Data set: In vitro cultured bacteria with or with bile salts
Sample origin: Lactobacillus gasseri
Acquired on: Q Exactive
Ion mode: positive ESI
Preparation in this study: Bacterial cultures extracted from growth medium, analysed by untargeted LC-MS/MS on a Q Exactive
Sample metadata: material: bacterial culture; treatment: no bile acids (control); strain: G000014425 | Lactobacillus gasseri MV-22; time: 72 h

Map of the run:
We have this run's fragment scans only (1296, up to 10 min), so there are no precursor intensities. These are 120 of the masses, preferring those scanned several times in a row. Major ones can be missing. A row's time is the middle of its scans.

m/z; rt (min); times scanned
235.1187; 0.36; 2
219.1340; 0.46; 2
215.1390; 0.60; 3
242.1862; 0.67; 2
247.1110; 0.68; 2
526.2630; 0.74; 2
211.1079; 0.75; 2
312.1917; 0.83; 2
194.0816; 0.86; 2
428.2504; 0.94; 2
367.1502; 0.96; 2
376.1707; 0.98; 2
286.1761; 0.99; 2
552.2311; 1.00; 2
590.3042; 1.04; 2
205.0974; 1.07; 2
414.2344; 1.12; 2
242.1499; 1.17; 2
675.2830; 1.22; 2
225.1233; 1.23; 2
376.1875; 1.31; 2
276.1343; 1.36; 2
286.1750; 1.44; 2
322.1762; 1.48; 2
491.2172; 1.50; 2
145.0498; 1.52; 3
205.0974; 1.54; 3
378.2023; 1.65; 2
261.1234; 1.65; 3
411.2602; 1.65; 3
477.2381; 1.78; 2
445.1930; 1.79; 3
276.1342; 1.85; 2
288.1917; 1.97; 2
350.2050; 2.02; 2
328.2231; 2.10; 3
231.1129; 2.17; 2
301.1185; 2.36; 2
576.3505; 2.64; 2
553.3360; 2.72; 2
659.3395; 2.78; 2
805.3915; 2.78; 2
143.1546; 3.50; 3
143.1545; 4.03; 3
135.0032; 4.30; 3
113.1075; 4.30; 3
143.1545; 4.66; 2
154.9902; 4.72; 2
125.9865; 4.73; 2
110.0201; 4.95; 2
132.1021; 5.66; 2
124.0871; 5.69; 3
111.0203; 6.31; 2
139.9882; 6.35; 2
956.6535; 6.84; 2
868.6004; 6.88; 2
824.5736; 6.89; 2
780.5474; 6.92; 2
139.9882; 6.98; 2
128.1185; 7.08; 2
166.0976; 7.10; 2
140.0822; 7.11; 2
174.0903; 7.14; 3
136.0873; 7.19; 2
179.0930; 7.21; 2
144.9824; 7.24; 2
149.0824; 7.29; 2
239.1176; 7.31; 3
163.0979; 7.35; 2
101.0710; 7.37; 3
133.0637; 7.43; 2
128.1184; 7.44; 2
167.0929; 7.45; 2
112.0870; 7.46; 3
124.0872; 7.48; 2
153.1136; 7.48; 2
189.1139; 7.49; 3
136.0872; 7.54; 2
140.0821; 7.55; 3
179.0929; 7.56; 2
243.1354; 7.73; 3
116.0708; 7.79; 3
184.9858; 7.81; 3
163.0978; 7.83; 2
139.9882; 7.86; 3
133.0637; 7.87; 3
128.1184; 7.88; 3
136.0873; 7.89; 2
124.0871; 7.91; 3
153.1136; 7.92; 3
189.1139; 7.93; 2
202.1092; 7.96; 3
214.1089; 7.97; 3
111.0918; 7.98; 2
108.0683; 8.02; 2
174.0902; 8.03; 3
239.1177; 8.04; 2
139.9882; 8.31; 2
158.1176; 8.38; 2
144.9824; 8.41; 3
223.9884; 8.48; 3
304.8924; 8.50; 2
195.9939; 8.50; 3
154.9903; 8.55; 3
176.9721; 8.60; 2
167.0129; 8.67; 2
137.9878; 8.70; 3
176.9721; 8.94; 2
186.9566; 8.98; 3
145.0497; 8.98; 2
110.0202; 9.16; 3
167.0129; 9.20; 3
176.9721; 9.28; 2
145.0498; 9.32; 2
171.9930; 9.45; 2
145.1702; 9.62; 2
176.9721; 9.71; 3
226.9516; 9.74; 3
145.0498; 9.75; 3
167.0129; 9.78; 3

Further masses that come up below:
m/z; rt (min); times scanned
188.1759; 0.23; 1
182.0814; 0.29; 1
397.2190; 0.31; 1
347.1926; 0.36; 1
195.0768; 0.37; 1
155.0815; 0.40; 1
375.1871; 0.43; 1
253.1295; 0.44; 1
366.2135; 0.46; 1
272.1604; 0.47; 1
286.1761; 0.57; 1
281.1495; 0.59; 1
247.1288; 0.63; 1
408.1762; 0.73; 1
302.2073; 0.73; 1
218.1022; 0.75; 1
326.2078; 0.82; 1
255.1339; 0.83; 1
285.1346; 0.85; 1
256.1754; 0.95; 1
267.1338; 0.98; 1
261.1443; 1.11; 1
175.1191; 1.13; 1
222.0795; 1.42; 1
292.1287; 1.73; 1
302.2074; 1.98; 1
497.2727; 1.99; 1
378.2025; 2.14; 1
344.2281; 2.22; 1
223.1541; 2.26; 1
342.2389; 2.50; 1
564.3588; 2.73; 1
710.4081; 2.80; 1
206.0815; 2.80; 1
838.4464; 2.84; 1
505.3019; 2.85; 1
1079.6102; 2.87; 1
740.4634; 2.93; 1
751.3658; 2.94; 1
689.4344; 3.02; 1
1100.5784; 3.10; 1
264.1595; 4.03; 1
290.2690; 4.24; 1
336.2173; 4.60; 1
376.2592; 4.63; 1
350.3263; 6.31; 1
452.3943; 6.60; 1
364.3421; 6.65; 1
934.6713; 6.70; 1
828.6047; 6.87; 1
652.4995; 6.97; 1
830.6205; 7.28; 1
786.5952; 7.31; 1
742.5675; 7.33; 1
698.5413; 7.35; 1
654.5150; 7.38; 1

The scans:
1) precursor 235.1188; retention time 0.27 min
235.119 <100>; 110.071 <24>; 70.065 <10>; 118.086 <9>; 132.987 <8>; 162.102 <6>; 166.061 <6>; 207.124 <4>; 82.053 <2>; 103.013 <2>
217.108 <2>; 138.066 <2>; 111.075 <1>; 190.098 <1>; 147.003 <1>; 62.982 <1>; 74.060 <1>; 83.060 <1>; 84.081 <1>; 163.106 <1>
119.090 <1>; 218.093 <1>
[M+H]+ of C11H14N4O2. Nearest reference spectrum Cyclo(his-pro), O=C1NC(Cc2cnc[nH]2)C(=O)N2CCCC12; the fit is partial, so an isomer is as likely. (Organic acids and derivatives > Carboxylic acids and derivatives).
Assigned peaks: 235.119 = precursor | 217.108 = C11H13N4O+ | 207.124 = C10H15N4O+ | 190.098 = C10H12N3O+ | 166.061 = C7H8N3O2+ | 162.102 = C9H12N3+ | 138.066 = C6H8N3O+ | 110.071 = C5H8N3+ | 70.065 = C4H8N+

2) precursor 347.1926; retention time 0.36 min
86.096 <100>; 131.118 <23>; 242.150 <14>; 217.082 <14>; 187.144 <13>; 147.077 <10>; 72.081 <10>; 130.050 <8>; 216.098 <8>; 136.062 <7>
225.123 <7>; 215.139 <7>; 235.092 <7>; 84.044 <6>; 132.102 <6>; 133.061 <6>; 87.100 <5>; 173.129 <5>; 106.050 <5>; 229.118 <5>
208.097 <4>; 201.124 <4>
[M+H]+ of C14H26N4O6; a weak lead is Ile-Gln-Ser, CCC(C)C(N)C(=O)NC(CCC(N)=O)C(=O)NC(CO)C(=O)O or something close to it. (p = 0.51). Class: Polypeptides.
Possible structures for C14H26N4O6 [M+H]+ (probability): Ile-Gln-Ser, CCC(C)C(N)C(=O)NC(CCC(N)=O)C(=O)NC(CO)C(=O)O: 20% | Leu-Gln-Ser, CC(C)CC(N)C(=O)NC(CCC(N)=O)C(=O)NC(CO)C(=O)O: 12% | none of these: 68%
Assigned peaks: 242.150 = C11H20N3O3+ | 235.092 = C8H15N2O6+ | 229.118 = C10H17N2O4+ | 225.123 = C11H17N2O3+ | 217.082 = C8H13N2O5+ | 216.098 = C8H14N3O4+ | 215.139 = C10H19N2O3+ | 208.097 = C11H14NO3+ | 201.124 = C9H17N2O3+ | 187.144 = C9H19N2O2+ | 173.129 = C8H17N2O2+ | 147.077 = C5H11N2O3+ | 133.061 = C4H9N2O3+ | 132.102 = C6H14NO2+ | 131.118 = C6H15N2O+ | 130.050 = C5H8NO3+ | 106.050 = C3H8NO3+ | 86.096 = C5H12N+ | 84.044 = C4H6NO+ | 72.081 = C4H10N+

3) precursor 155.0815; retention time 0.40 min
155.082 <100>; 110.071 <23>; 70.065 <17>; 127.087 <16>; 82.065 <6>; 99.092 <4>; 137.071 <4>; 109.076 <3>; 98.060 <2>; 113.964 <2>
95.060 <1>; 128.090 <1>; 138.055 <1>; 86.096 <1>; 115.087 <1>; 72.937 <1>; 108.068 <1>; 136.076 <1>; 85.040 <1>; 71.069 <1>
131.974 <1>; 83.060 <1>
Likely Cyclo-prolylglycine, O=C1NCC(=O)N2CCCC12 or a close isomer (C7H10N2O2, [M+H]+). (p = 0.86). Class: Carboxylic acids and derivatives.
Assigned peaks: 155.082 = precursor | 138.055 = C7H8NO2+ | 137.071 = C7H9N2O+ | 127.087 = C6H11N2O+ | 109.076 = C6H9N2+ | 99.092 = C5H11N2+ | 98.060 = C5H8NO+ | 95.060 = C5H7N2+ | 82.065 = C5H8N+ | 70.065 = C4H8N+

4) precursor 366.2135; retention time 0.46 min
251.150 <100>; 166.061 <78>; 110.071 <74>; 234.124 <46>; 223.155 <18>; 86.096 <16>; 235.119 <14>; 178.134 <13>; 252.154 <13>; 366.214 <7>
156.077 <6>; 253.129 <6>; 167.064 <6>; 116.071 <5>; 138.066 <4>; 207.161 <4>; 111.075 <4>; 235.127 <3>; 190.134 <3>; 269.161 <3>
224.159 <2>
[M+H]+ of C17H27N5O4; a weak lead is CC(C)CC(N)C(=O)NC(Cc1cnc[nH]1)C(=O)N1CCCC1C(=O)O or something close to it. (p = 0.52).
Possible structures for C17H27N5O4 [M+H]+ (probability): CC(C)CC(N)C(=O)NC(Cc1cnc[nH]1)C(=O)N1CCCC1C(=O)O: 39% | CCC(C)C(N)C(=O)NC(Cc1cnc[nH]1)C(=O)N1CCCC1C(=O)O: 17% | none of these: 44%
Assigned peaks: 366.214 = precursor | 253.129 = C11H17N4O3+ | 251.150 = C12H19N4O2+ | 235.119 = C11H15N4O2+ | 234.124 = C12H16N3O2+ | 223.155 = C11H19N4O+ | 207.161 = C11H19N4+ | 178.134 = C10H16N3+ | 166.061 = C7H8N3O2+ | 156.077 = C6H10N3O2+ | 138.066 = C6H8N3O+ | 116.071 = C5H10NO2+ | 110.071 = C5H8N3+ | 86.096 = C5H12N+

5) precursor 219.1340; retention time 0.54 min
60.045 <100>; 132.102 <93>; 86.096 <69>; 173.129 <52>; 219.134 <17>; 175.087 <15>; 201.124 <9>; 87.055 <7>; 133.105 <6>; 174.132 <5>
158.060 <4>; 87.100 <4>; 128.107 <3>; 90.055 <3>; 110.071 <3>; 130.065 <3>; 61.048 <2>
[M+H]+ of Serylleucine (C9H18N2O4); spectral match. CC(C)CC(NC(=O)C(N)CO)C(=O)O Isomers are not excluded. Belongs to Carboxylic acids and derivatives.
Assigned peaks: 219.134 = precursor | 201.124 = C9H17N2O3+ | 173.129 = C8H17N2O2+ | 132.102 = C6H14NO2+ | 128.107 = C7H14NO+ | 90.055 = C3H8NO2+ | 87.055 = C3H7N2O+ | 86.096 = C5H12N+ | 60.045 = C2H6NO+

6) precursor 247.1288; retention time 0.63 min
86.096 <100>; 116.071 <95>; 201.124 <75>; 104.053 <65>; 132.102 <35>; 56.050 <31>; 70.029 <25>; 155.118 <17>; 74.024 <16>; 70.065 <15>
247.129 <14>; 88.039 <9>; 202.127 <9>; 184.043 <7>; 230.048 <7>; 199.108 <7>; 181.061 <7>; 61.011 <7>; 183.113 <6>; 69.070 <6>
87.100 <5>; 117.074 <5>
[M+H]+ of C10H18N2O5; a weak lead is Asp-Ile, CCC(C)C(NC(=O)C(N)CC(=O)O)C(=O)O or something close to it. (p = 0.61). Class: Carboxylic acids and derivatives.
Assigned peaks: 247.129 = precursor | 201.124 = C9H17N2O3+ | 199.108 = C9H15N2O3+ | 183.113 = C9H15N2O2+ | 181.061 = C8H9N2O3+ | 155.118 = C8H15N2O+ | 132.102 = C6H14NO2+ | 116.071 = C5H10NO2+ | 88.039 = C3H6NO2+ | 86.096 = C5H12N+ | 74.024 = C2H4NO2+ | 70.065 = C4H8N+ | 70.029 = C3H4NO+ | 69.070 = C5H9+ | 56.050 = C3H6N+

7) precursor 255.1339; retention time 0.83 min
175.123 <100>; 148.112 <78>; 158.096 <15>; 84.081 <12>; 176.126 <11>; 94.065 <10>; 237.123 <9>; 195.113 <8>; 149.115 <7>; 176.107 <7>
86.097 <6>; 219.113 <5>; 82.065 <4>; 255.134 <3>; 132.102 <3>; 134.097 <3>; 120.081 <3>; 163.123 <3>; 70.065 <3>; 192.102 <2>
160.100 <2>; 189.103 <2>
Tentatively pyrraline, NC(CCCCn1c(C=O)ccc1CO)C(=O)O (C12H18N2O4, [M+H]+). (p = 0.69). Class: Carboxylic acids and derivatives.
Possible structures for C12H18N2O4 [M+H]+ (probability): pyrraline, NC(CCCCn1c(C=O)ccc1CO)C(=O)O: 69% | NC(CCCCc1cc(CO)[nH]c1C=O)C(=O)O: 4% | none of these: 27%
Assigned peaks: 255.134 = precursor | 237.123 = C12H17N2O3+ | 219.113 = C12H15N2O2+ | 195.113 = C10H15N2O2+ | 176.107 = C11H14NO+ | 175.123 = C11H15N2+ | 158.096 = C11H12N+ | 148.112 = C10H14N+ | 94.065 = C6H8N+ | 86.097 = C5H12N+ | 84.081 = C5H10N+

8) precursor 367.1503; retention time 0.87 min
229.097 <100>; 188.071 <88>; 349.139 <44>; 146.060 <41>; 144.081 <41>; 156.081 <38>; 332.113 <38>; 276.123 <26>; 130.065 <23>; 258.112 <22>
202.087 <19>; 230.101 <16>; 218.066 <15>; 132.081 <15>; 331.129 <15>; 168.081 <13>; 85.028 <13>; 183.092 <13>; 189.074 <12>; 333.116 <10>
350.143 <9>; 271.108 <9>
[M+H]+ of C17H22N2O7. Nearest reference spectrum 1-beta-D-Glucopyranosyl-L-tryptophan, NC(Cc1cn(C2OC(CO)C(O)C(O)C2O)c2ccccc12)C(=O)O; the fit is partial, so an isomer is as likely. Class: Nucleosides, nucleotides, and analogues / Nucleoside and nucleotide analogues.
Assigned peaks: 332.113 = C17H18NO6+ | 276.123 = C15H18NO4+ | 258.112 = C15H16NO3+ | 229.097 = C13H13N2O2+ | 218.066 = C8H12NO6+ | 202.087 = C12H12NO2+ | 188.071 = C11H10NO2+ | 183.092 = C12H11N2+ | 168.081 = C12H10N+ | 156.081 = C11H10N+ | 146.060 = C9H8NO+ | 144.081 = C10H10N+ | 132.081 = C9H10N+ | 130.065 = C9H8N+ | 85.028 = C4H5O2+

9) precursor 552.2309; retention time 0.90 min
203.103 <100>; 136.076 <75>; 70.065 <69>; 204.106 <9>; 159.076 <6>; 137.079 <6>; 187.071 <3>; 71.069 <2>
[M+H]+ of C24H33N5O10; a weak lead is CC(NC(=O)C(N)CC(=O)O)C(=O)NC(Cc1ccc(O)cc1)C(=O)N1CCCC1C(=O)NC(CO)C(=O)O or something close to it. (p = 0.52). Class: Polypeptides.
Possible structures for C24H33N5O10 [M+H]+ (probability): CC(NC(=O)C(N)CC(=O)O)C(=O)NC(Cc1ccc(O)cc1)C(=O)N1CCCC1C(=O)NC(CO)C(=O)O: 24% | NCC(=O)NC(CCC(=O)O)C(=O)NC(Cc1ccc(O)cc1)C(=O)N1CCCC1C(=O)NC(CO)C(=O)O (in silico): 3% | none of these: 73%
Assigned peaks: 203.103 = C8H15N2O4+ | 159.076 = C6H11N2O3+ | 136.076 = C8H10NO+ | 70.065 = C4H8N+

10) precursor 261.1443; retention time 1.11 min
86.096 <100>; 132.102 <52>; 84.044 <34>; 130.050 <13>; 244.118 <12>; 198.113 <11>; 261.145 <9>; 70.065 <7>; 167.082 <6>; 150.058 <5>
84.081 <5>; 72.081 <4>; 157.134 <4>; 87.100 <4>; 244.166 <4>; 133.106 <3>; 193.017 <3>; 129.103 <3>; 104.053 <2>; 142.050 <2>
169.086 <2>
Level 2: gamma-Glutamylleucine | C11H20N2O5 | [M+H]+ | CC(C)CC(N=C(O)CCC(N)C(=O)O)C(=O)O A positional isomer or stereoisomer could give the same spectrum. (Organic acids and derivatives > Carboxylic acids and derivatives).
Assigned peaks: 261.145 = precursor | 244.118 = C11H18NO5+ | 198.113 = C10H16NO3+ | 169.086 = C9H13O3+ | 142.050 = C6H8NO3+ | 132.102 = C6H14NO2+ | 130.050 = C5H8NO3+ | 86.096 = C5H12N+ | 84.044 = C4H6NO+

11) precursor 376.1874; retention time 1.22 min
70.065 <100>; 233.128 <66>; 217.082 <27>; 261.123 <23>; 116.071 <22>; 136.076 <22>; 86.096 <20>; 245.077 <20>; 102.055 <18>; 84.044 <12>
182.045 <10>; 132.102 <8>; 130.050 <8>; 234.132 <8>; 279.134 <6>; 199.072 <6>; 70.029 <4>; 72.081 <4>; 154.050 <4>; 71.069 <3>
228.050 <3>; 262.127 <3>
[M+H]+ of C19H25N3O5; a weak lead is Pro-Tyr-Pro, O=C(NC(Cc1ccc(O)cc1)C(=O)N1CCCC1C(=O)O)C1CCCN1 or something close to it. (p = 0.66).
Assigned peaks: 279.134 = C14H19N2O4+ | 261.123 = C14H17N2O3+ | 233.128 = C13H17N2O2+ | 217.082 = C8H13N2O5+ | 199.072 = C8H11N2O4+ | 182.045 = C8H8NO4+ | 136.076 = C8H10NO+ | 132.102 = C6H14NO2+ | 130.050 = C5H8NO3+ | 116.071 = C5H10NO2+ | 102.055 = C4H8NO2+ | 86.096 = C5H12N+ | 84.044 = C4H6NO+ | 70.065 = C4H8N+ | 70.029 = C3H4NO+

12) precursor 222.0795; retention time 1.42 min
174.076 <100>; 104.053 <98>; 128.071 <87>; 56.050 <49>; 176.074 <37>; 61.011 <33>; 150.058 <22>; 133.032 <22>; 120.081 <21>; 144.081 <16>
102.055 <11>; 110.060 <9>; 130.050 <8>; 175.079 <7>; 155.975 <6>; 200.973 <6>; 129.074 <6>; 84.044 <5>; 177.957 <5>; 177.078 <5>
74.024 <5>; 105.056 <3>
[M+H]+ of C8H15NO4S, probably N-lactoyl-Methionine, CSCCC(NC(=O)C(C)O)C(=O)O. (p = 0.75). Class: Carboxylic acids and derivatives.
Possible structures for C8H15NO4S [M+H]+ (probability): N-lactoyl-Methionine, CSCCC(NC(=O)C(C)O)C(=O)O: 75% | none of these: 25%
Assigned peaks: 176.074 = C7H14NO2S+ | 174.076 = C7H12NO4+ | 150.058 = C5H12NO2S+ (*NC(CCSC)C(=O)O) | 133.032 = C5H9O2S+ (*C(CCSC)C(=O)O) | 130.050 = C5H8NO3+ | 128.071 = C6H10NO2+ | 120.081 = C8H10N+ | 110.060 = C6H8NO+ | 104.053 = C4H10NS+ | 102.055 = C4H8NO2+ | 84.044 = C4H6NO+ | 74.024 = C2H4NO2+ | 61.011 = C2H5S+ | 56.050 = C3H6N+

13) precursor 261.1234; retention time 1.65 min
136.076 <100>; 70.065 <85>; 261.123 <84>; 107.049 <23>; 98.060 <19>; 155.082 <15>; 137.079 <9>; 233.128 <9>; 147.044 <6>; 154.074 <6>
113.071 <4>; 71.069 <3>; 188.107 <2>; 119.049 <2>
Level 2: cyclo(tyrosyl-prolyl) | C14H16N2O3 | [M+H]+ | O=C1C(Cc2ccc(O)cc2)N=C(O)C2CCCN12. Class: Carboxylic acids and derivatives.
Assigned peaks: 261.123 = precursor | 233.128 = C13H17N2O2+ | 188.107 = C12H14NO+ | 155.082 = C7H11N2O2+ (*C1N=C(O)C2CCCN2C1=O) | 147.044 = C9H7O2+ | 136.076 = C8H10NO+ tyrosine immonium | 119.049 = C8H7O+ | 113.071 = C5H9N2O+ | 107.049 = C7H7O+ hydroxybenzyl | 98.060 = C5H8NO+ | 70.065 = C4H8N+ pyrrolinium (proline/pyrrolidine immonium)

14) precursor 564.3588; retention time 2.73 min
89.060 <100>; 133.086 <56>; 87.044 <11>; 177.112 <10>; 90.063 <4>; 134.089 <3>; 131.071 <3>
C24H50O13, [M+NH4]+: dodecaethylene glycol or an isomer (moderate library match). OCCOCCOCCOCCOCCOCCOCCOCCOCCOCCOCCOCCO. Compound class: Organic oxygen compounds / Organooxygen compounds.
Assigned peaks: 177.112 = C8H17O4+ | 133.086 = C6H13O3+ | 131.071 = C6H11O3+ | 89.060 = C4H9O2+ | 87.044 = C4H7O2+

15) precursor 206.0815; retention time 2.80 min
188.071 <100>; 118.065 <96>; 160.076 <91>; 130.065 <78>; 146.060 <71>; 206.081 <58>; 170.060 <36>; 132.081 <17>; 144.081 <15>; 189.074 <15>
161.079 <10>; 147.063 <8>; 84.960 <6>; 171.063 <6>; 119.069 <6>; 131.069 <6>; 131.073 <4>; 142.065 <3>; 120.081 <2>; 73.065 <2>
C11H11NO3, seen as [M+H]+. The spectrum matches Indolelactic acid, O=C(O)C(O)Cc1c[nH]c2ccccc12 (MSI level 2). Class: Indoles and derivatives.
Assigned peaks: 206.081 = precursor | 188.071 = C11H10NO2+ | 170.060 = C11H8NO+ | 160.076 = C10H10NO+ | 146.060 = C9H8NO+ | 144.081 = C10H10N+ | 142.065 = C10H8N+ | 132.081 = C9H10N+ (*Cc1c[nH]c2ccccc12) | 130.065 = C9H8N+ indolylmethyl (quinolinium) | 118.065 = C8H8N+ (*c1c[nH]c2ccccc12)

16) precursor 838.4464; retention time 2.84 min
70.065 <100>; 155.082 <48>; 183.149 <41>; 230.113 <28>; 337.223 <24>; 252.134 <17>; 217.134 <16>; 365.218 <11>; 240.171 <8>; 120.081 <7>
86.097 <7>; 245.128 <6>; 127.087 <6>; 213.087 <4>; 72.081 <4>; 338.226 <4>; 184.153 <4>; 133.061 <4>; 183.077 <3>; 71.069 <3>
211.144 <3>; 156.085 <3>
[M+H]+ of C41H59N9O10; a weak lead is CCC(C)C(NC(=O)C1CCCN1C(=O)CNC(=O)C1CCCN1C(=O)C(Cc1ccccc1)NC(=O)C1CCCN1)C(=O)N1CCCC1C(=O)NC(CC(N)=O)C(=O)O or something close to it. (p = 0.51). Class: Peptidomimetics.
Possible structures for C41H59N9O10 [M+H]+ (probability): CCC(C)C(NC(=O)C1CCCN1C(=O)CNC(=O)C1CCCN1C(=O)C(Cc1ccccc1)NC(=O)C1CCCN1)C(=O)N1CCCC1C(=O)NC(CC(N)=O)C(=O)O: 42% | CC(C)CC(NC(=O)C1CCCN1C(=O)CNC(=O)C1CCCN1C(=O)C(Cc1ccccc1)NC(=O)C1CCCN1)C(=O)N1CCCC1C(=O)NC(CC(N)=O)C(=O)O (in silico): 3% | none of these: 55%
Assigned peaks: 252.134 = C12H18N3O3+ | 245.128 = C14H17N2O2+ | 240.171 = C12H22N3O2+ | 230.113 = C9H16N3O4+ | 217.134 = C13H17N2O+ | 213.087 = C9H13N2O4+ | 183.149 = C10H19N2O+ | 155.082 = C7H11N2O2+ | 127.087 = C6H11N2O+ | 120.081 = C8H10N+ | 86.097 = C5H12N+ | 72.081 = C4H10N+ | 70.065 = C4H8N+

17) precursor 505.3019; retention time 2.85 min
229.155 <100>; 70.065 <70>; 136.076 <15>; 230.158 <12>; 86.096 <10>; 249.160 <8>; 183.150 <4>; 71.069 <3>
[M+H]+ of C26H40N4O6; a weak lead is CCC(C)C(NC(=O)C1CCCN1C(=O)C(NC(=O)C(N)Cc1ccc(O)cc1)C(C)CC)C(=O)O or something close to it. (p = 0.53).
Assigned peaks: 249.160 = C14H21N2O2+ | 229.155 = C11H21N2O3+ | 183.150 = C10H19N2O+ | 136.076 = C8H10NO+ | 86.096 = C5H12N+ | 70.065 = C4H8N+

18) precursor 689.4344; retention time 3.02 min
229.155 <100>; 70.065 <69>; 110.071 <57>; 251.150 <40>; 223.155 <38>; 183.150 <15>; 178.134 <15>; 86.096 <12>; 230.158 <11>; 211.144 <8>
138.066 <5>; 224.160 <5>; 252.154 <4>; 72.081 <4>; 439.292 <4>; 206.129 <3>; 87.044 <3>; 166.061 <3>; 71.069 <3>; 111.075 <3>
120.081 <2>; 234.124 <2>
[M+H]+ of C34H56N8O7; a weak lead is CC(C)CC(NC(=O)C1CCCN1C(=O)C(CC(C)C)NC(=O)C1CCCN1C(=O)C(CC(C)C)NC(=O)C(N)Cc1cnc[nH]1)C(=O)O or something close to it. (p = 0.51).
Possible structures for C34H56N8O7 [M+H]+ (probability): CC(C)CC(NC(=O)C1CCCN1C(=O)C(CC(C)C)NC(=O)C1CCCN1C(=O)C(CC(C)C)NC(=O)C(N)Cc1cnc[nH]1)C(=O)O: 31% | CC(C)CC(N)C(=O)NC(Cc1cnc[nH]1)C(=O)NC(CC(C)C)C(=O)N1CCCC1C(=O)NC(CC(C)C)C(=O)N1CCCC1C(=O)O: 4% | none of these: 65%
Assigned peaks: 251.150 = C12H19N4O2+ | 229.155 = C11H21N2O3+ | 223.155 = C11H19N4O+ | 211.144 = C11H19N2O2+ | 183.150 = C10H19N2O+ | 178.134 = C10H16N3+ | 138.066 = C6H8N3O+ | 110.071 = C5H8N3+ | 86.096 = C5H12N+ | 70.065 = C4H8N+

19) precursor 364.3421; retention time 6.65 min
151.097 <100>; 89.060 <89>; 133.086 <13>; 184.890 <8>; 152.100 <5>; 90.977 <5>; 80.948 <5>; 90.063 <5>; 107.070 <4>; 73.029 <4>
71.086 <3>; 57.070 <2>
[M+NH4]+ of C20H42O4; a weak lead is 2-[2-(2-tetradecoxyethoxy)ethoxy]ethanol, CCCCCCCCCCCCCCOCCOCCOCCO or something close to it. (p = 0.52). Class: Organooxygen compounds.
Assigned peaks: 151.097 = C6H15O4+ | 107.070 = C4H11O3+ | 73.029 = C3H5O2+

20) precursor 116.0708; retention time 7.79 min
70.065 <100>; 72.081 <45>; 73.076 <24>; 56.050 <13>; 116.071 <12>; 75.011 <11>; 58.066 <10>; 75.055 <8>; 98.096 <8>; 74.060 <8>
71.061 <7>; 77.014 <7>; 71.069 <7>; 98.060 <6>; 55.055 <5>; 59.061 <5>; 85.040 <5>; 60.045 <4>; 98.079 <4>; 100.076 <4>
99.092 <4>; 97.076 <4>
[M+H]+ of C5H9NO2, probably Proline, O=C(O)C1CCCN1. (p = 0.71). Class: Carboxylic acids and derivatives.
Possible structures for C5H9NO2 [M+H]+ (probability): Proline, O=C(O)C1CCCN1: 71% | 2-(prop-1-enylamino)acetic acid, CC=CNCC(=O)O: 5% | none of these: 24%
Assigned peaks: 116.071 = precursor | 98.060 = C5H8NO+ | 74.060 = C3H8NO+ | 72.081 = C4H10N+ | 70.065 = C4H8N+ pyrrolinium (proline/pyrrolidine immonium) | 60.045 = C2H6NO+ | 58.066 = C3H8N+ | 56.050 = C3H6N+ | 55.055 = C4H7+

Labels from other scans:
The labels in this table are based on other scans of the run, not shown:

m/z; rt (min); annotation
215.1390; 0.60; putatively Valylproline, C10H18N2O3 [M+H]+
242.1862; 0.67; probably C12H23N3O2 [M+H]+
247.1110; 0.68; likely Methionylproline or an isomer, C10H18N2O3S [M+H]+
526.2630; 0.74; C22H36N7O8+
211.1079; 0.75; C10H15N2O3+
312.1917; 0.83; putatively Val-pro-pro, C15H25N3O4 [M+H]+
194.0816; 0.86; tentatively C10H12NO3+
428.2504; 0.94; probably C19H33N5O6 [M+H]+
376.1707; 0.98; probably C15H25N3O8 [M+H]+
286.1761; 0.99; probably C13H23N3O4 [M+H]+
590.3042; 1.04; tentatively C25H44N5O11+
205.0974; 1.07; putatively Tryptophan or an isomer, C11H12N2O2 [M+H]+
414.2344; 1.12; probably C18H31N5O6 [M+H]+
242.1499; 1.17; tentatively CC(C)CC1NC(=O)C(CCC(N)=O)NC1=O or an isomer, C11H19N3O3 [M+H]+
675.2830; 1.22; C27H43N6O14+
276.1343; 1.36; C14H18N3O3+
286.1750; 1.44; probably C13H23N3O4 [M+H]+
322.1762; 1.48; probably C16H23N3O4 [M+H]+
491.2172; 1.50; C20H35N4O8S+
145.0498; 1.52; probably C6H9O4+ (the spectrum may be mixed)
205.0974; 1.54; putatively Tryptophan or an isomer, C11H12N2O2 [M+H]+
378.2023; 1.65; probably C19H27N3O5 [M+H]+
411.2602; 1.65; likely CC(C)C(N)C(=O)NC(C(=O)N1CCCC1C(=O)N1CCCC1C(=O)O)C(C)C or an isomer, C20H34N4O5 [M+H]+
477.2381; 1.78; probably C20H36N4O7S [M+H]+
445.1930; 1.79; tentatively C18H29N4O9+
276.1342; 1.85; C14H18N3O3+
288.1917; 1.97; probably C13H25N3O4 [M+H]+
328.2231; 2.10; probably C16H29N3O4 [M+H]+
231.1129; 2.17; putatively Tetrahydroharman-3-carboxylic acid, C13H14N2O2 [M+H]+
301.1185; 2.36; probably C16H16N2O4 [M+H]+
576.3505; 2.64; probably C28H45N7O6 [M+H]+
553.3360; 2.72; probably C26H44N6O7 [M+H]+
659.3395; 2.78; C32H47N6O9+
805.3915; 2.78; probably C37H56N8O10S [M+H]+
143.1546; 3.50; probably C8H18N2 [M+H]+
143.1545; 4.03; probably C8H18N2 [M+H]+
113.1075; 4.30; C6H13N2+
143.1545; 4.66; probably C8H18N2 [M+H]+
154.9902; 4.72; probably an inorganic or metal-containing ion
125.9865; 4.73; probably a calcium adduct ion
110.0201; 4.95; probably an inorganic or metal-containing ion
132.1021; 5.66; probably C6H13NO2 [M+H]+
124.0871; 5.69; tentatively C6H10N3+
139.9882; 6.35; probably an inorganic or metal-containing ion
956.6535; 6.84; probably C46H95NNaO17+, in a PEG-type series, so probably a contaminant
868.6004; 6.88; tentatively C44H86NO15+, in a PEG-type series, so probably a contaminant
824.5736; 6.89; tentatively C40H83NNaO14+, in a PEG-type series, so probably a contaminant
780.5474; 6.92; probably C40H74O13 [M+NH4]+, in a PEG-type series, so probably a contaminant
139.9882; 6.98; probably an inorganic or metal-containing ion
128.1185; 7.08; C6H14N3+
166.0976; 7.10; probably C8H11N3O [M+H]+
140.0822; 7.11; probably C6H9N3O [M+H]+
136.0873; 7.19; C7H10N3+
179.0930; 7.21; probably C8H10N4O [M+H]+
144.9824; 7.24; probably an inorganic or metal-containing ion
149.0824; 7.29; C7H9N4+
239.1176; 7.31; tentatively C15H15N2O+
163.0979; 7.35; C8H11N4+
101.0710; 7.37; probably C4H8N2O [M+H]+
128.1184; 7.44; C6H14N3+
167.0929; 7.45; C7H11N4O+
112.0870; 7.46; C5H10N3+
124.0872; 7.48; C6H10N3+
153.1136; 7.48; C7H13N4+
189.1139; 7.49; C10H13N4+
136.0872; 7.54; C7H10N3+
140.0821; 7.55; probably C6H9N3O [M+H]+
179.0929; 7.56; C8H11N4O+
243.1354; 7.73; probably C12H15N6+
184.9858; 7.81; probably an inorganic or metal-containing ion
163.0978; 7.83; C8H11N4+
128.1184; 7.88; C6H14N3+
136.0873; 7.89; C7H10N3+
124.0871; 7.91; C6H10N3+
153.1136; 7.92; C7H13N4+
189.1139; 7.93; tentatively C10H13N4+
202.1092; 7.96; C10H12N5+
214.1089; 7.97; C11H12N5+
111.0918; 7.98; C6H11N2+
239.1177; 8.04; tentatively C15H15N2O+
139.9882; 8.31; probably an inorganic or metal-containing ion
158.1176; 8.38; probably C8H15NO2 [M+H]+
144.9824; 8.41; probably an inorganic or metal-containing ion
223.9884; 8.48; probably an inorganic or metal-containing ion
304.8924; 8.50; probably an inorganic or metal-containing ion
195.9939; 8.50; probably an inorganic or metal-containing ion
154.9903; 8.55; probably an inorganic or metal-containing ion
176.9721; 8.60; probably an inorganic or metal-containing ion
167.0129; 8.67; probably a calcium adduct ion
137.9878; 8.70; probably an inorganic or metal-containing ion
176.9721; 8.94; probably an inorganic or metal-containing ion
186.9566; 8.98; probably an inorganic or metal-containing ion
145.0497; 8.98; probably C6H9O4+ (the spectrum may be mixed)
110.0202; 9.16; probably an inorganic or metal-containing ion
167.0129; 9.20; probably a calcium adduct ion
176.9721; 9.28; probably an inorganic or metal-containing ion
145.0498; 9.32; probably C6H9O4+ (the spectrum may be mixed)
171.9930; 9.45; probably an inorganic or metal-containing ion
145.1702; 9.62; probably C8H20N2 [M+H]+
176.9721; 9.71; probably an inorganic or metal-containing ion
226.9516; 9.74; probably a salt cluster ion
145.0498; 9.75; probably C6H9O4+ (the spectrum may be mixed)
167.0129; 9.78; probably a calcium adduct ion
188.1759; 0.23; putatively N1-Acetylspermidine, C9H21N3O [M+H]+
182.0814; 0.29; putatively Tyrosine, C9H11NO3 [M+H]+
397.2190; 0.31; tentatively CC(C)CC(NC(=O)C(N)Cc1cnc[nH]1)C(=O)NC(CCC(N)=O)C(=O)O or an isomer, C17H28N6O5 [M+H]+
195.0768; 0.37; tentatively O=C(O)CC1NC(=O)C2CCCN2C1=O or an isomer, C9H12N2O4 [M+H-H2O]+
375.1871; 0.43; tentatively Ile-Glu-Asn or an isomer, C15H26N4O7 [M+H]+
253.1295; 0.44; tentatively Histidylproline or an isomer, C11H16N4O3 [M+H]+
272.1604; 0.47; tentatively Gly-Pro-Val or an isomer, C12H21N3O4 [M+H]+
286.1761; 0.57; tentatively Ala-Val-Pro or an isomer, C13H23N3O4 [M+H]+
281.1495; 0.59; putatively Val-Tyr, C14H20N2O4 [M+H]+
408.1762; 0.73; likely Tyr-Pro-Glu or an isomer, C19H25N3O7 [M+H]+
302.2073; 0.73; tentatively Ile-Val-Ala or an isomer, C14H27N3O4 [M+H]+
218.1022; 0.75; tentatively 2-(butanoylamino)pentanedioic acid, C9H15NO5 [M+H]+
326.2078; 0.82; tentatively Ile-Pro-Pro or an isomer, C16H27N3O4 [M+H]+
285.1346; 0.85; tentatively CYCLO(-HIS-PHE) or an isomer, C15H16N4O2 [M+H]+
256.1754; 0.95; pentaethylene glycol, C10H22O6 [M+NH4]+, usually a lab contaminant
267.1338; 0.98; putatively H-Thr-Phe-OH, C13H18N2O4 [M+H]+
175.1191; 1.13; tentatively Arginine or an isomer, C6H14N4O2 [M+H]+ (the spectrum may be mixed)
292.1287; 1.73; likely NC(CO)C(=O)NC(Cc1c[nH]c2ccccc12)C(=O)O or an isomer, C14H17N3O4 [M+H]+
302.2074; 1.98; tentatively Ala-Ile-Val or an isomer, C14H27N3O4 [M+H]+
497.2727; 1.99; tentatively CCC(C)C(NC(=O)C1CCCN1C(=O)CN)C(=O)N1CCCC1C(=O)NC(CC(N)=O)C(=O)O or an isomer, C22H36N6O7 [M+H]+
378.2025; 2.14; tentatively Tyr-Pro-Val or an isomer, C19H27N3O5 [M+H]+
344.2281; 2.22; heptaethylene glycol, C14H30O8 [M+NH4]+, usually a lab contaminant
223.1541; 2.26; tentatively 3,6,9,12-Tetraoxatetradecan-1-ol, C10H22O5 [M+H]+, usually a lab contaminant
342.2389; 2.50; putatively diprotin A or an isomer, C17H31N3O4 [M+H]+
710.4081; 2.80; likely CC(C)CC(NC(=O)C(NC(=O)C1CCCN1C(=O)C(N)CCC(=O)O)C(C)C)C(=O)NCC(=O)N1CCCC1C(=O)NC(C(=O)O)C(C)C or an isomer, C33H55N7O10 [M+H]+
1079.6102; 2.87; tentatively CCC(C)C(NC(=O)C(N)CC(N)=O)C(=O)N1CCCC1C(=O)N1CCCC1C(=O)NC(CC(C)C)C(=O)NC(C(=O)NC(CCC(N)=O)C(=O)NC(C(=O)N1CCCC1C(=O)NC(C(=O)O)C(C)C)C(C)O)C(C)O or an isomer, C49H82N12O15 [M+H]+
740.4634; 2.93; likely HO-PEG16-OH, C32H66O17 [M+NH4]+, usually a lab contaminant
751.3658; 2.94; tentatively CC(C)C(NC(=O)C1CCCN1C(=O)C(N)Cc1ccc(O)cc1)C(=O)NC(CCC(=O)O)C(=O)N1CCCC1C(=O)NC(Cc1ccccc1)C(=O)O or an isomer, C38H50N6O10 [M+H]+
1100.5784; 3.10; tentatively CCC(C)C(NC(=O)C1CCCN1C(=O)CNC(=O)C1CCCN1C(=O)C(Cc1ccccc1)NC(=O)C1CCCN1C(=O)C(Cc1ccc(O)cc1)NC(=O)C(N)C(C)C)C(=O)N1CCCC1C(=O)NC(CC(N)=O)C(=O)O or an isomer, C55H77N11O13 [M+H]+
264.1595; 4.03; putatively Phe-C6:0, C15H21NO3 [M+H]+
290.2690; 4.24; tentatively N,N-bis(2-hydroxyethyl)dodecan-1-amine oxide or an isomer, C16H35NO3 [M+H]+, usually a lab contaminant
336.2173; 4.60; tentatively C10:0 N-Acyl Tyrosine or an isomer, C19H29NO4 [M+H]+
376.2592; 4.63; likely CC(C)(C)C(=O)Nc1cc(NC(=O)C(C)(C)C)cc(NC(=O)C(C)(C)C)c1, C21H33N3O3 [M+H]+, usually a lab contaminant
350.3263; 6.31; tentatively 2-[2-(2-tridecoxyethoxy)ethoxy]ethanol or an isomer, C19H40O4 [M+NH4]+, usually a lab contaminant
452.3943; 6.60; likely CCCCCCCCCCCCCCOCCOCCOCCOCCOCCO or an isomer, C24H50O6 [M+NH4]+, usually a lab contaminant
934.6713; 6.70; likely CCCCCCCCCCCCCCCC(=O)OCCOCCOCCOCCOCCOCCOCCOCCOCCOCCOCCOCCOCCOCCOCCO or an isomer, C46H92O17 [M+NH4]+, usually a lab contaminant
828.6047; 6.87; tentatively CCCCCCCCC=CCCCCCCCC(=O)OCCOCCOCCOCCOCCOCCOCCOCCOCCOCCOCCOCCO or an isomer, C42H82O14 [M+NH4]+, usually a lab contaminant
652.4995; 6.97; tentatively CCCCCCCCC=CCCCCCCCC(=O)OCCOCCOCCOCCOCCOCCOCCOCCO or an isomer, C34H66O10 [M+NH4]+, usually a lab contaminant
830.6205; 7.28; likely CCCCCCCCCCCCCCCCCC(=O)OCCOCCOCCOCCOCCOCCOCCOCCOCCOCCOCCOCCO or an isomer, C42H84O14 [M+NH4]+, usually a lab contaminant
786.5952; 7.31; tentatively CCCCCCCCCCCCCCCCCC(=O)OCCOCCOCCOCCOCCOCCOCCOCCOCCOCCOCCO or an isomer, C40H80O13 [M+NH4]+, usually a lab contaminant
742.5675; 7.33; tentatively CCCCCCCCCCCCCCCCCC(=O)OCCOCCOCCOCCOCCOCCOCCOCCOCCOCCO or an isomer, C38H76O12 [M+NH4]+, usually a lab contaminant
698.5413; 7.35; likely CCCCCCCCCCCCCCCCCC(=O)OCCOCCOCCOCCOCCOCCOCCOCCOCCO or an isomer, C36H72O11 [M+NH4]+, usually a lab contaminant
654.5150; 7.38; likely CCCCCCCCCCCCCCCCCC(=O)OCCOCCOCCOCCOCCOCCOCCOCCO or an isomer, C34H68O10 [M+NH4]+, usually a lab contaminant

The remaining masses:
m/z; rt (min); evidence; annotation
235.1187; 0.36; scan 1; tentatively Cyclo(his-pro) or an isomer, C11H14N4O2 [M+H]+
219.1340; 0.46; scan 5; putatively Serylleucine or an isomer, C9H18N2O4 [M+H]+
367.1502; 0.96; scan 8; tentatively 1-beta-D-Glucopyranosyl-L-tryptophan or an isomer, C17H22N2O7 [M+H]+
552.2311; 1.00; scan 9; tentatively CC(NC(=O)C(N)CC(=O)O)C(=O)NC(Cc1ccc(O)cc1)C(=O)N1CCCC1C(=O)NC(CO)C(=O)O or an isomer, C24H33N5O10 [M+H]+
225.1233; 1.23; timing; probably [M+H-NH3]+ of the molecule that gives 242.1499 (tentatively CC(C)CC1NC(=O)C(CCC(N)=O)NC1=O or an isomer)
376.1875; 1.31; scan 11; tentatively Pro-Tyr-Pro or an isomer, C19H25N3O5 [M+H]+
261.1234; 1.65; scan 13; putatively cyclo(tyrosyl-prolyl), C14H16N2O3 [M+H]+
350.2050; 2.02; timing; probably [M+Na]+ of the molecule that gives 328.2231 (C16H29N3O4)
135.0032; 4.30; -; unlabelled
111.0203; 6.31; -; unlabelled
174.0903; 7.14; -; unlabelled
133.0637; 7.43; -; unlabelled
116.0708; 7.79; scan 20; likely Proline, C5H9NO2 [M+H]+
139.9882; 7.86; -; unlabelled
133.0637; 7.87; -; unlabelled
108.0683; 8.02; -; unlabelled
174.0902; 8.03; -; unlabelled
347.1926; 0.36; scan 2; tentatively Ile-Gln-Ser or an isomer, C14H26N4O6 [M+H]+
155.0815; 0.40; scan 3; likely Cyclo-prolylglycine or an isomer, C7H10N2O2 [M+H]+
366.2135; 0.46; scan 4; tentatively CC(C)CC(N)C(=O)NC(Cc1cnc[nH]1)C(=O)N1CCCC1C(=O)O or an isomer, C17H27N5O4 [M+H]+
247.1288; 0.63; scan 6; tentatively Asp-Ile or an isomer, C10H18N2O5 [M+H]+
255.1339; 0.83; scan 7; tentatively pyrraline, C12H18N2O4 [M+H]+
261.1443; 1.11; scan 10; putatively gamma-Glutamylleucine or an isomer, C11H20N2O5 [M+H]+
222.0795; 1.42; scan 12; likely N-lactoyl-Methionine, C8H15NO4S [M+H]+
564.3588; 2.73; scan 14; tentatively dodecaethylene glycol or an isomer, C24H50O13 [M+NH4]+, usually a lab contaminant
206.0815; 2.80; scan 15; putatively Indolelactic acid, C11H11NO3 [M+H]+
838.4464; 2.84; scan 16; tentatively CCC(C)C(NC(=O)C1CCCN1C(=O)CNC(=O)C1CCCN1C(=O)C(Cc1ccccc1)NC(=O)C1CCCN1)C(=O)N1CCCC1C(=O)NC(CC(N)=O)C(=O)O or an isomer, C41H59N9O10 [M+H]+
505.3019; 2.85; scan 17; tentatively CCC(C)C(NC(=O)C1CCCN1C(=O)C(NC(=O)C(N)Cc1ccc(O)cc1)C(C)CC)C(=O)O or an isomer, C26H40N4O6 [M+H]+
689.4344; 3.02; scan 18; tentatively CC(C)CC(NC(=O)C1CCCN1C(=O)C(CC(C)C)NC(=O)C1CCCN1C(=O)C(CC(C)C)NC(=O)C(N)Cc1cnc[nH]1)C(=O)O or an isomer, C34H56N8O7 [M+H]+
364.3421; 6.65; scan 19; tentatively 2-[2-(2-tetradecoxyethoxy)ethoxy]ethanol or an isomer, C20H42O4 [M+NH4]+, usually a lab contaminant

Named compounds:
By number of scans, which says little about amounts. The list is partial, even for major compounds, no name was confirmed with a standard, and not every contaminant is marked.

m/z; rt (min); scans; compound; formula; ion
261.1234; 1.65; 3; putatively cyclo(tyrosyl-prolyl); C14H16N2O3; [M+H]+
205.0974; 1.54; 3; putatively Tryptophan or an isomer; C11H12N2O2; [M+H]+
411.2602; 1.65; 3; likely CC(C)C(N)C(=O)NC(C(=O)N1CCCC1C(=O)N1CCCC1C(=O)O)C(C)C or an isomer; C20H34N4O5; [M+H]+
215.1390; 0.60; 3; putatively Valylproline; C10H18N2O3; [M+H]+
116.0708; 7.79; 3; likely Proline; C5H9NO2; [M+H]+
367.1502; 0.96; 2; tentatively 1-beta-D-Glucopyranosyl-L-tryptophan or an isomer; C17H22N2O7; [M+H]+
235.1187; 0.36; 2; tentatively Cyclo(his-pro) or an isomer; C11H14N4O2; [M+H]+
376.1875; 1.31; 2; tentatively Pro-Tyr-Pro or an isomer; C19H25N3O5; [M+H]+
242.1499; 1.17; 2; tentatively CC(C)CC1NC(=O)C(CCC(N)=O)NC1=O or an isomer; C11H19N3O3; [M+H]+
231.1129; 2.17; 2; putatively Tetrahydroharman-3-carboxylic acid; C13H14N2O2; [M+H]+
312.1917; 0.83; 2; putatively Val-pro-pro; C15H25N3O4; [M+H]+
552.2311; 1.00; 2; tentatively CC(NC(=O)C(N)CC(=O)O)C(=O)NC(Cc1ccc(O)cc1)C(=O)N1CCCC1C(=O)NC(CO)C(=O)O or an isomer; C24H33N5O10; [M+H]+
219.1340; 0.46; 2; putatively Serylleucine or an isomer; C9H18N2O4; [M+H]+
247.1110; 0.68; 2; likely Methionylproline or an isomer; C10H18N2O3S; [M+H]+
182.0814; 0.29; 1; putatively Tyrosine; C9H11NO3; [M+H]+
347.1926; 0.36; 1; tentatively Ile-Gln-Ser or an isomer; C14H26N4O6; [M+H]+
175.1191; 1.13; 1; tentatively Arginine or an isomer (the spectrum may be mixed); C6H14N4O2; [M+H]+
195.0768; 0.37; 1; tentatively O=C(O)CC1NC(=O)C2CCCN2C1=O or an isomer; C9H12N2O4; [M+H-H2O]+
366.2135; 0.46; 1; tentatively CC(C)CC(N)C(=O)NC(Cc1cnc[nH]1)C(=O)N1CCCC1C(=O)O or an isomer; C17H27N5O4; [M+H]+
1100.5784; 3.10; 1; tentatively CCC(C)C(NC(=O)C1CCCN1C(=O)CNC(=O)C1CCCN1C(=O)C(Cc1ccccc1)NC(=O)C1CCCN1C(=O)C(Cc1ccc(O)cc1)NC(=O)C(N)C(C)C)C(=O)N1CCCC1C(=O)NC(CC(N)=O)C(=O)O or an isomer; C55H77N11O13; [M+H]+
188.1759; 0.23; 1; putatively N1-Acetylspermidine; C9H21N3O; [M+H]+
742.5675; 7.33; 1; tentatively CCCCCCCCCCCCCCCCCC(=O)OCCOCCOCCOCCOCCOCCOCCOCCOCCOCCO or an isomer, usually a lab contaminant; C38H76O12; [M+NH4]+
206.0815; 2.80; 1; putatively Indolelactic acid; C11H11NO3; [M+H]+
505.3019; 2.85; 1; tentatively CCC(C)C(NC(=O)C1CCCN1C(=O)C(NC(=O)C(N)Cc1ccc(O)cc1)C(C)CC)C(=O)O or an isomer; C26H40N4O6; [M+H]+
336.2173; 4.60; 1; tentatively C10:0 N-Acyl Tyrosine or an isomer; C19H29NO4; [M+H]+
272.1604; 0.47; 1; tentatively Gly-Pro-Val or an isomer; C12H21N3O4; [M+H]+
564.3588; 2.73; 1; tentatively dodecaethylene glycol or an isomer, usually a lab contaminant; C24H50O13; [M+NH4]+
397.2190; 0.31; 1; tentatively CC(C)CC(NC(=O)C(N)Cc1cnc[nH]1)C(=O)NC(CCC(N)=O)C(=O)O or an isomer; C17H28N6O5; [M+H]+
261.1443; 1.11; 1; putatively gamma-Glutamylleucine or an isomer; C11H20N2O5; [M+H]+
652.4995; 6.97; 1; tentatively CCCCCCCCC=CCCCCCCCC(=O)OCCOCCOCCOCCOCCOCCOCCOCCO or an isomer, usually a lab contaminant; C34H66O10; [M+NH4]+
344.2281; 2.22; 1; heptaethylene glycol, usually a lab contaminant; C14H30O8; [M+NH4]+
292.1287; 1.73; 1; likely NC(CO)C(=O)NC(Cc1c[nH]c2ccccc12)C(=O)O or an isomer; C14H17N3O4; [M+H]+
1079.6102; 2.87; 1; tentatively CCC(C)C(NC(=O)C(N)CC(N)=O)C(=O)N1CCCC1C(=O)N1CCCC1C(=O)NC(CC(C)C)C(=O)NC(C(=O)NC(CCC(N)=O)C(=O)NC(C(=O)N1CCCC1C(=O)NC(C(=O)O)C(C)C)C(C)O)C(C)O or an isomer; C49H82N12O15; [M+H]+
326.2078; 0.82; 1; tentatively Ile-Pro-Pro or an isomer; C16H27N3O4; [M+H]+
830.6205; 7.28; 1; likely CCCCCCCCCCCCCCCCCC(=O)OCCOCCOCCOCCOCCOCCOCCOCCOCCOCCOCCOCCO or an isomer, usually a lab contaminant; C42H84O14; [M+NH4]+
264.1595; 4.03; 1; putatively Phe-C6:0; C15H21NO3; [M+H]+
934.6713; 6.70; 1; likely CCCCCCCCCCCCCCCC(=O)OCCOCCOCCOCCOCCOCCOCCOCCOCCOCCOCCOCCOCCOCCOCCO or an isomer, usually a lab contaminant; C46H92O17; [M+NH4]+
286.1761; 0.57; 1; tentatively Ala-Val-Pro or an isomer; C13H23N3O4; [M+H]+
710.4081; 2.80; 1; likely CC(C)CC(NC(=O)C(NC(=O)C1CCCN1C(=O)C(N)CCC(=O)O)C(C)C)C(=O)NCC(=O)N1CCCC1C(=O)NC(C(=O)O)C(C)C or an isomer; C33H55N7O10; [M+H]+
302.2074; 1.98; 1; tentatively Ala-Ile-Val or an isomer; C14H27N3O4; [M+H]+
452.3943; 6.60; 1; likely CCCCCCCCCCCCCCOCCOCCOCCOCCOCCO or an isomer, usually a lab contaminant; C24H50O6; [M+NH4]+
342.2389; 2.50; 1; putatively diprotin A or an isomer; C17H31N3O4; [M+H]+
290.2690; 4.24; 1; tentatively N,N-bis(2-hydroxyethyl)dodecan-1-amine oxide or an isomer, usually a lab contaminant; C16H35NO3; [M+H]+
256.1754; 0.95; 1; pentaethylene glycol, usually a lab contaminant; C10H22O6; [M+NH4]+
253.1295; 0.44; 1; tentatively Histidylproline or an isomer; C11H16N4O3; [M+H]+
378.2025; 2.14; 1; tentatively Tyr-Pro-Val or an isomer; C19H27N3O5; [M+H]+
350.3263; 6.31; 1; tentatively 2-[2-(2-tridecoxyethoxy)ethoxy]ethanol or an isomer, usually a lab contaminant; C19H40O4; [M+NH4]+
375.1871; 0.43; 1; tentatively Ile-Glu-Asn or an isomer; C15H26N4O7; [M+H]+
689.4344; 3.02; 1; tentatively CC(C)CC(NC(=O)C1CCCN1C(=O)C(CC(C)C)NC(=O)C1CCCN1C(=O)C(CC(C)C)NC(=O)C(N)Cc1cnc[nH]1)C(=O)O or an isomer; C34H56N8O7; [M+H]+
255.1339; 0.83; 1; tentatively pyrraline; C12H18N2O4; [M+H]+
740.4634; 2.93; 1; likely HO-PEG16-OH, usually a lab contaminant; C32H66O17; [M+NH4]+
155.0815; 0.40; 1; likely Cyclo-prolylglycine or an isomer; C7H10N2O2; [M+H]+
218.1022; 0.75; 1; tentatively 2-(butanoylamino)pentanedioic acid; C9H15NO5; [M+H]+
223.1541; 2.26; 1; tentatively 3,6,9,12-Tetraoxatetradecan-1-ol, usually a lab contaminant; C10H22O5; [M+H]+
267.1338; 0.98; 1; putatively H-Thr-Phe-OH; C13H18N2O4; [M+H]+
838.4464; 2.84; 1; tentatively CCC(C)C(NC(=O)C1CCCN1C(=O)CNC(=O)C1CCCN1C(=O)C(Cc1ccccc1)NC(=O)C1CCCN1)C(=O)N1CCCC1C(=O)NC(CC(N)=O)C(=O)O or an isomer; C41H59N9O10; [M+H]+
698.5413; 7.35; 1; likely CCCCCCCCCCCCCCCCCC(=O)OCCOCCOCCOCCOCCOCCOCCOCCOCCO or an isomer, usually a lab contaminant; C36H72O11; [M+NH4]+
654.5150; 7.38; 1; likely CCCCCCCCCCCCCCCCCC(=O)OCCOCCOCCOCCOCCOCCOCCOCCO or an isomer, usually a lab contaminant; C34H68O10; [M+NH4]+
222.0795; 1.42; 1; likely N-lactoyl-Methionine; C8H15NO4S; [M+H]+
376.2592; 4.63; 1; likely CC(C)(C)C(=O)Nc1cc(NC(=O)C(C)(C)C)cc(NC(=O)C(C)(C)C)c1, usually a lab contaminant; C21H33N3O3; [M+H]+
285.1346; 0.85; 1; tentatively CYCLO(-HIS-PHE) or an isomer; C15H16N4O2; [M+H]+
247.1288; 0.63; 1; tentatively Asp-Ile or an isomer; C10H18N2O5; [M+H]+
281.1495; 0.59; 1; putatively Val-Tyr; C14H20N2O4; [M+H]+
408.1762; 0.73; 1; likely Tyr-Pro-Glu or an isomer; C19H25N3O7; [M+H]+
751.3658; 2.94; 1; tentatively CC(C)C(NC(=O)C1CCCN1C(=O)C(N)Cc1ccc(O)cc1)C(=O)NC(CCC(=O)O)C(=O)N1CCCC1C(=O)NC(Cc1ccccc1)C(=O)O or an isomer; C38H50N6O10; [M+H]+
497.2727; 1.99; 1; tentatively CCC(C)C(NC(=O)C1CCCN1C(=O)CN)C(=O)N1CCCC1C(=O)NC(CC(N)=O)C(=O)O or an isomer; C22H36N6O7; [M+H]+
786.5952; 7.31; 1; tentatively CCCCCCCCCCCCCCCCCC(=O)OCCOCCOCCOCCOCCOCCOCCOCCOCCOCCOCCO or an isomer, usually a lab contaminant; C40H80O13; [M+NH4]+
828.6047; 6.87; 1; tentatively CCCCCCCCC=CCCCCCCCC(=O)OCCOCCOCCOCCOCCOCCOCCOCCOCCOCCOCCOCCO or an isomer, usually a lab contaminant; C42H82O14; [M+NH4]+
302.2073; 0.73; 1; tentatively Ile-Val-Ala or an isomer; C14H27N3O4; [M+H]+
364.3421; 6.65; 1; tentatively 2-[2-(2-tetradecoxyethoxy)ethoxy]ethanol or an isomer, usually a lab contaminant; C20H42O4; [M+NH4]+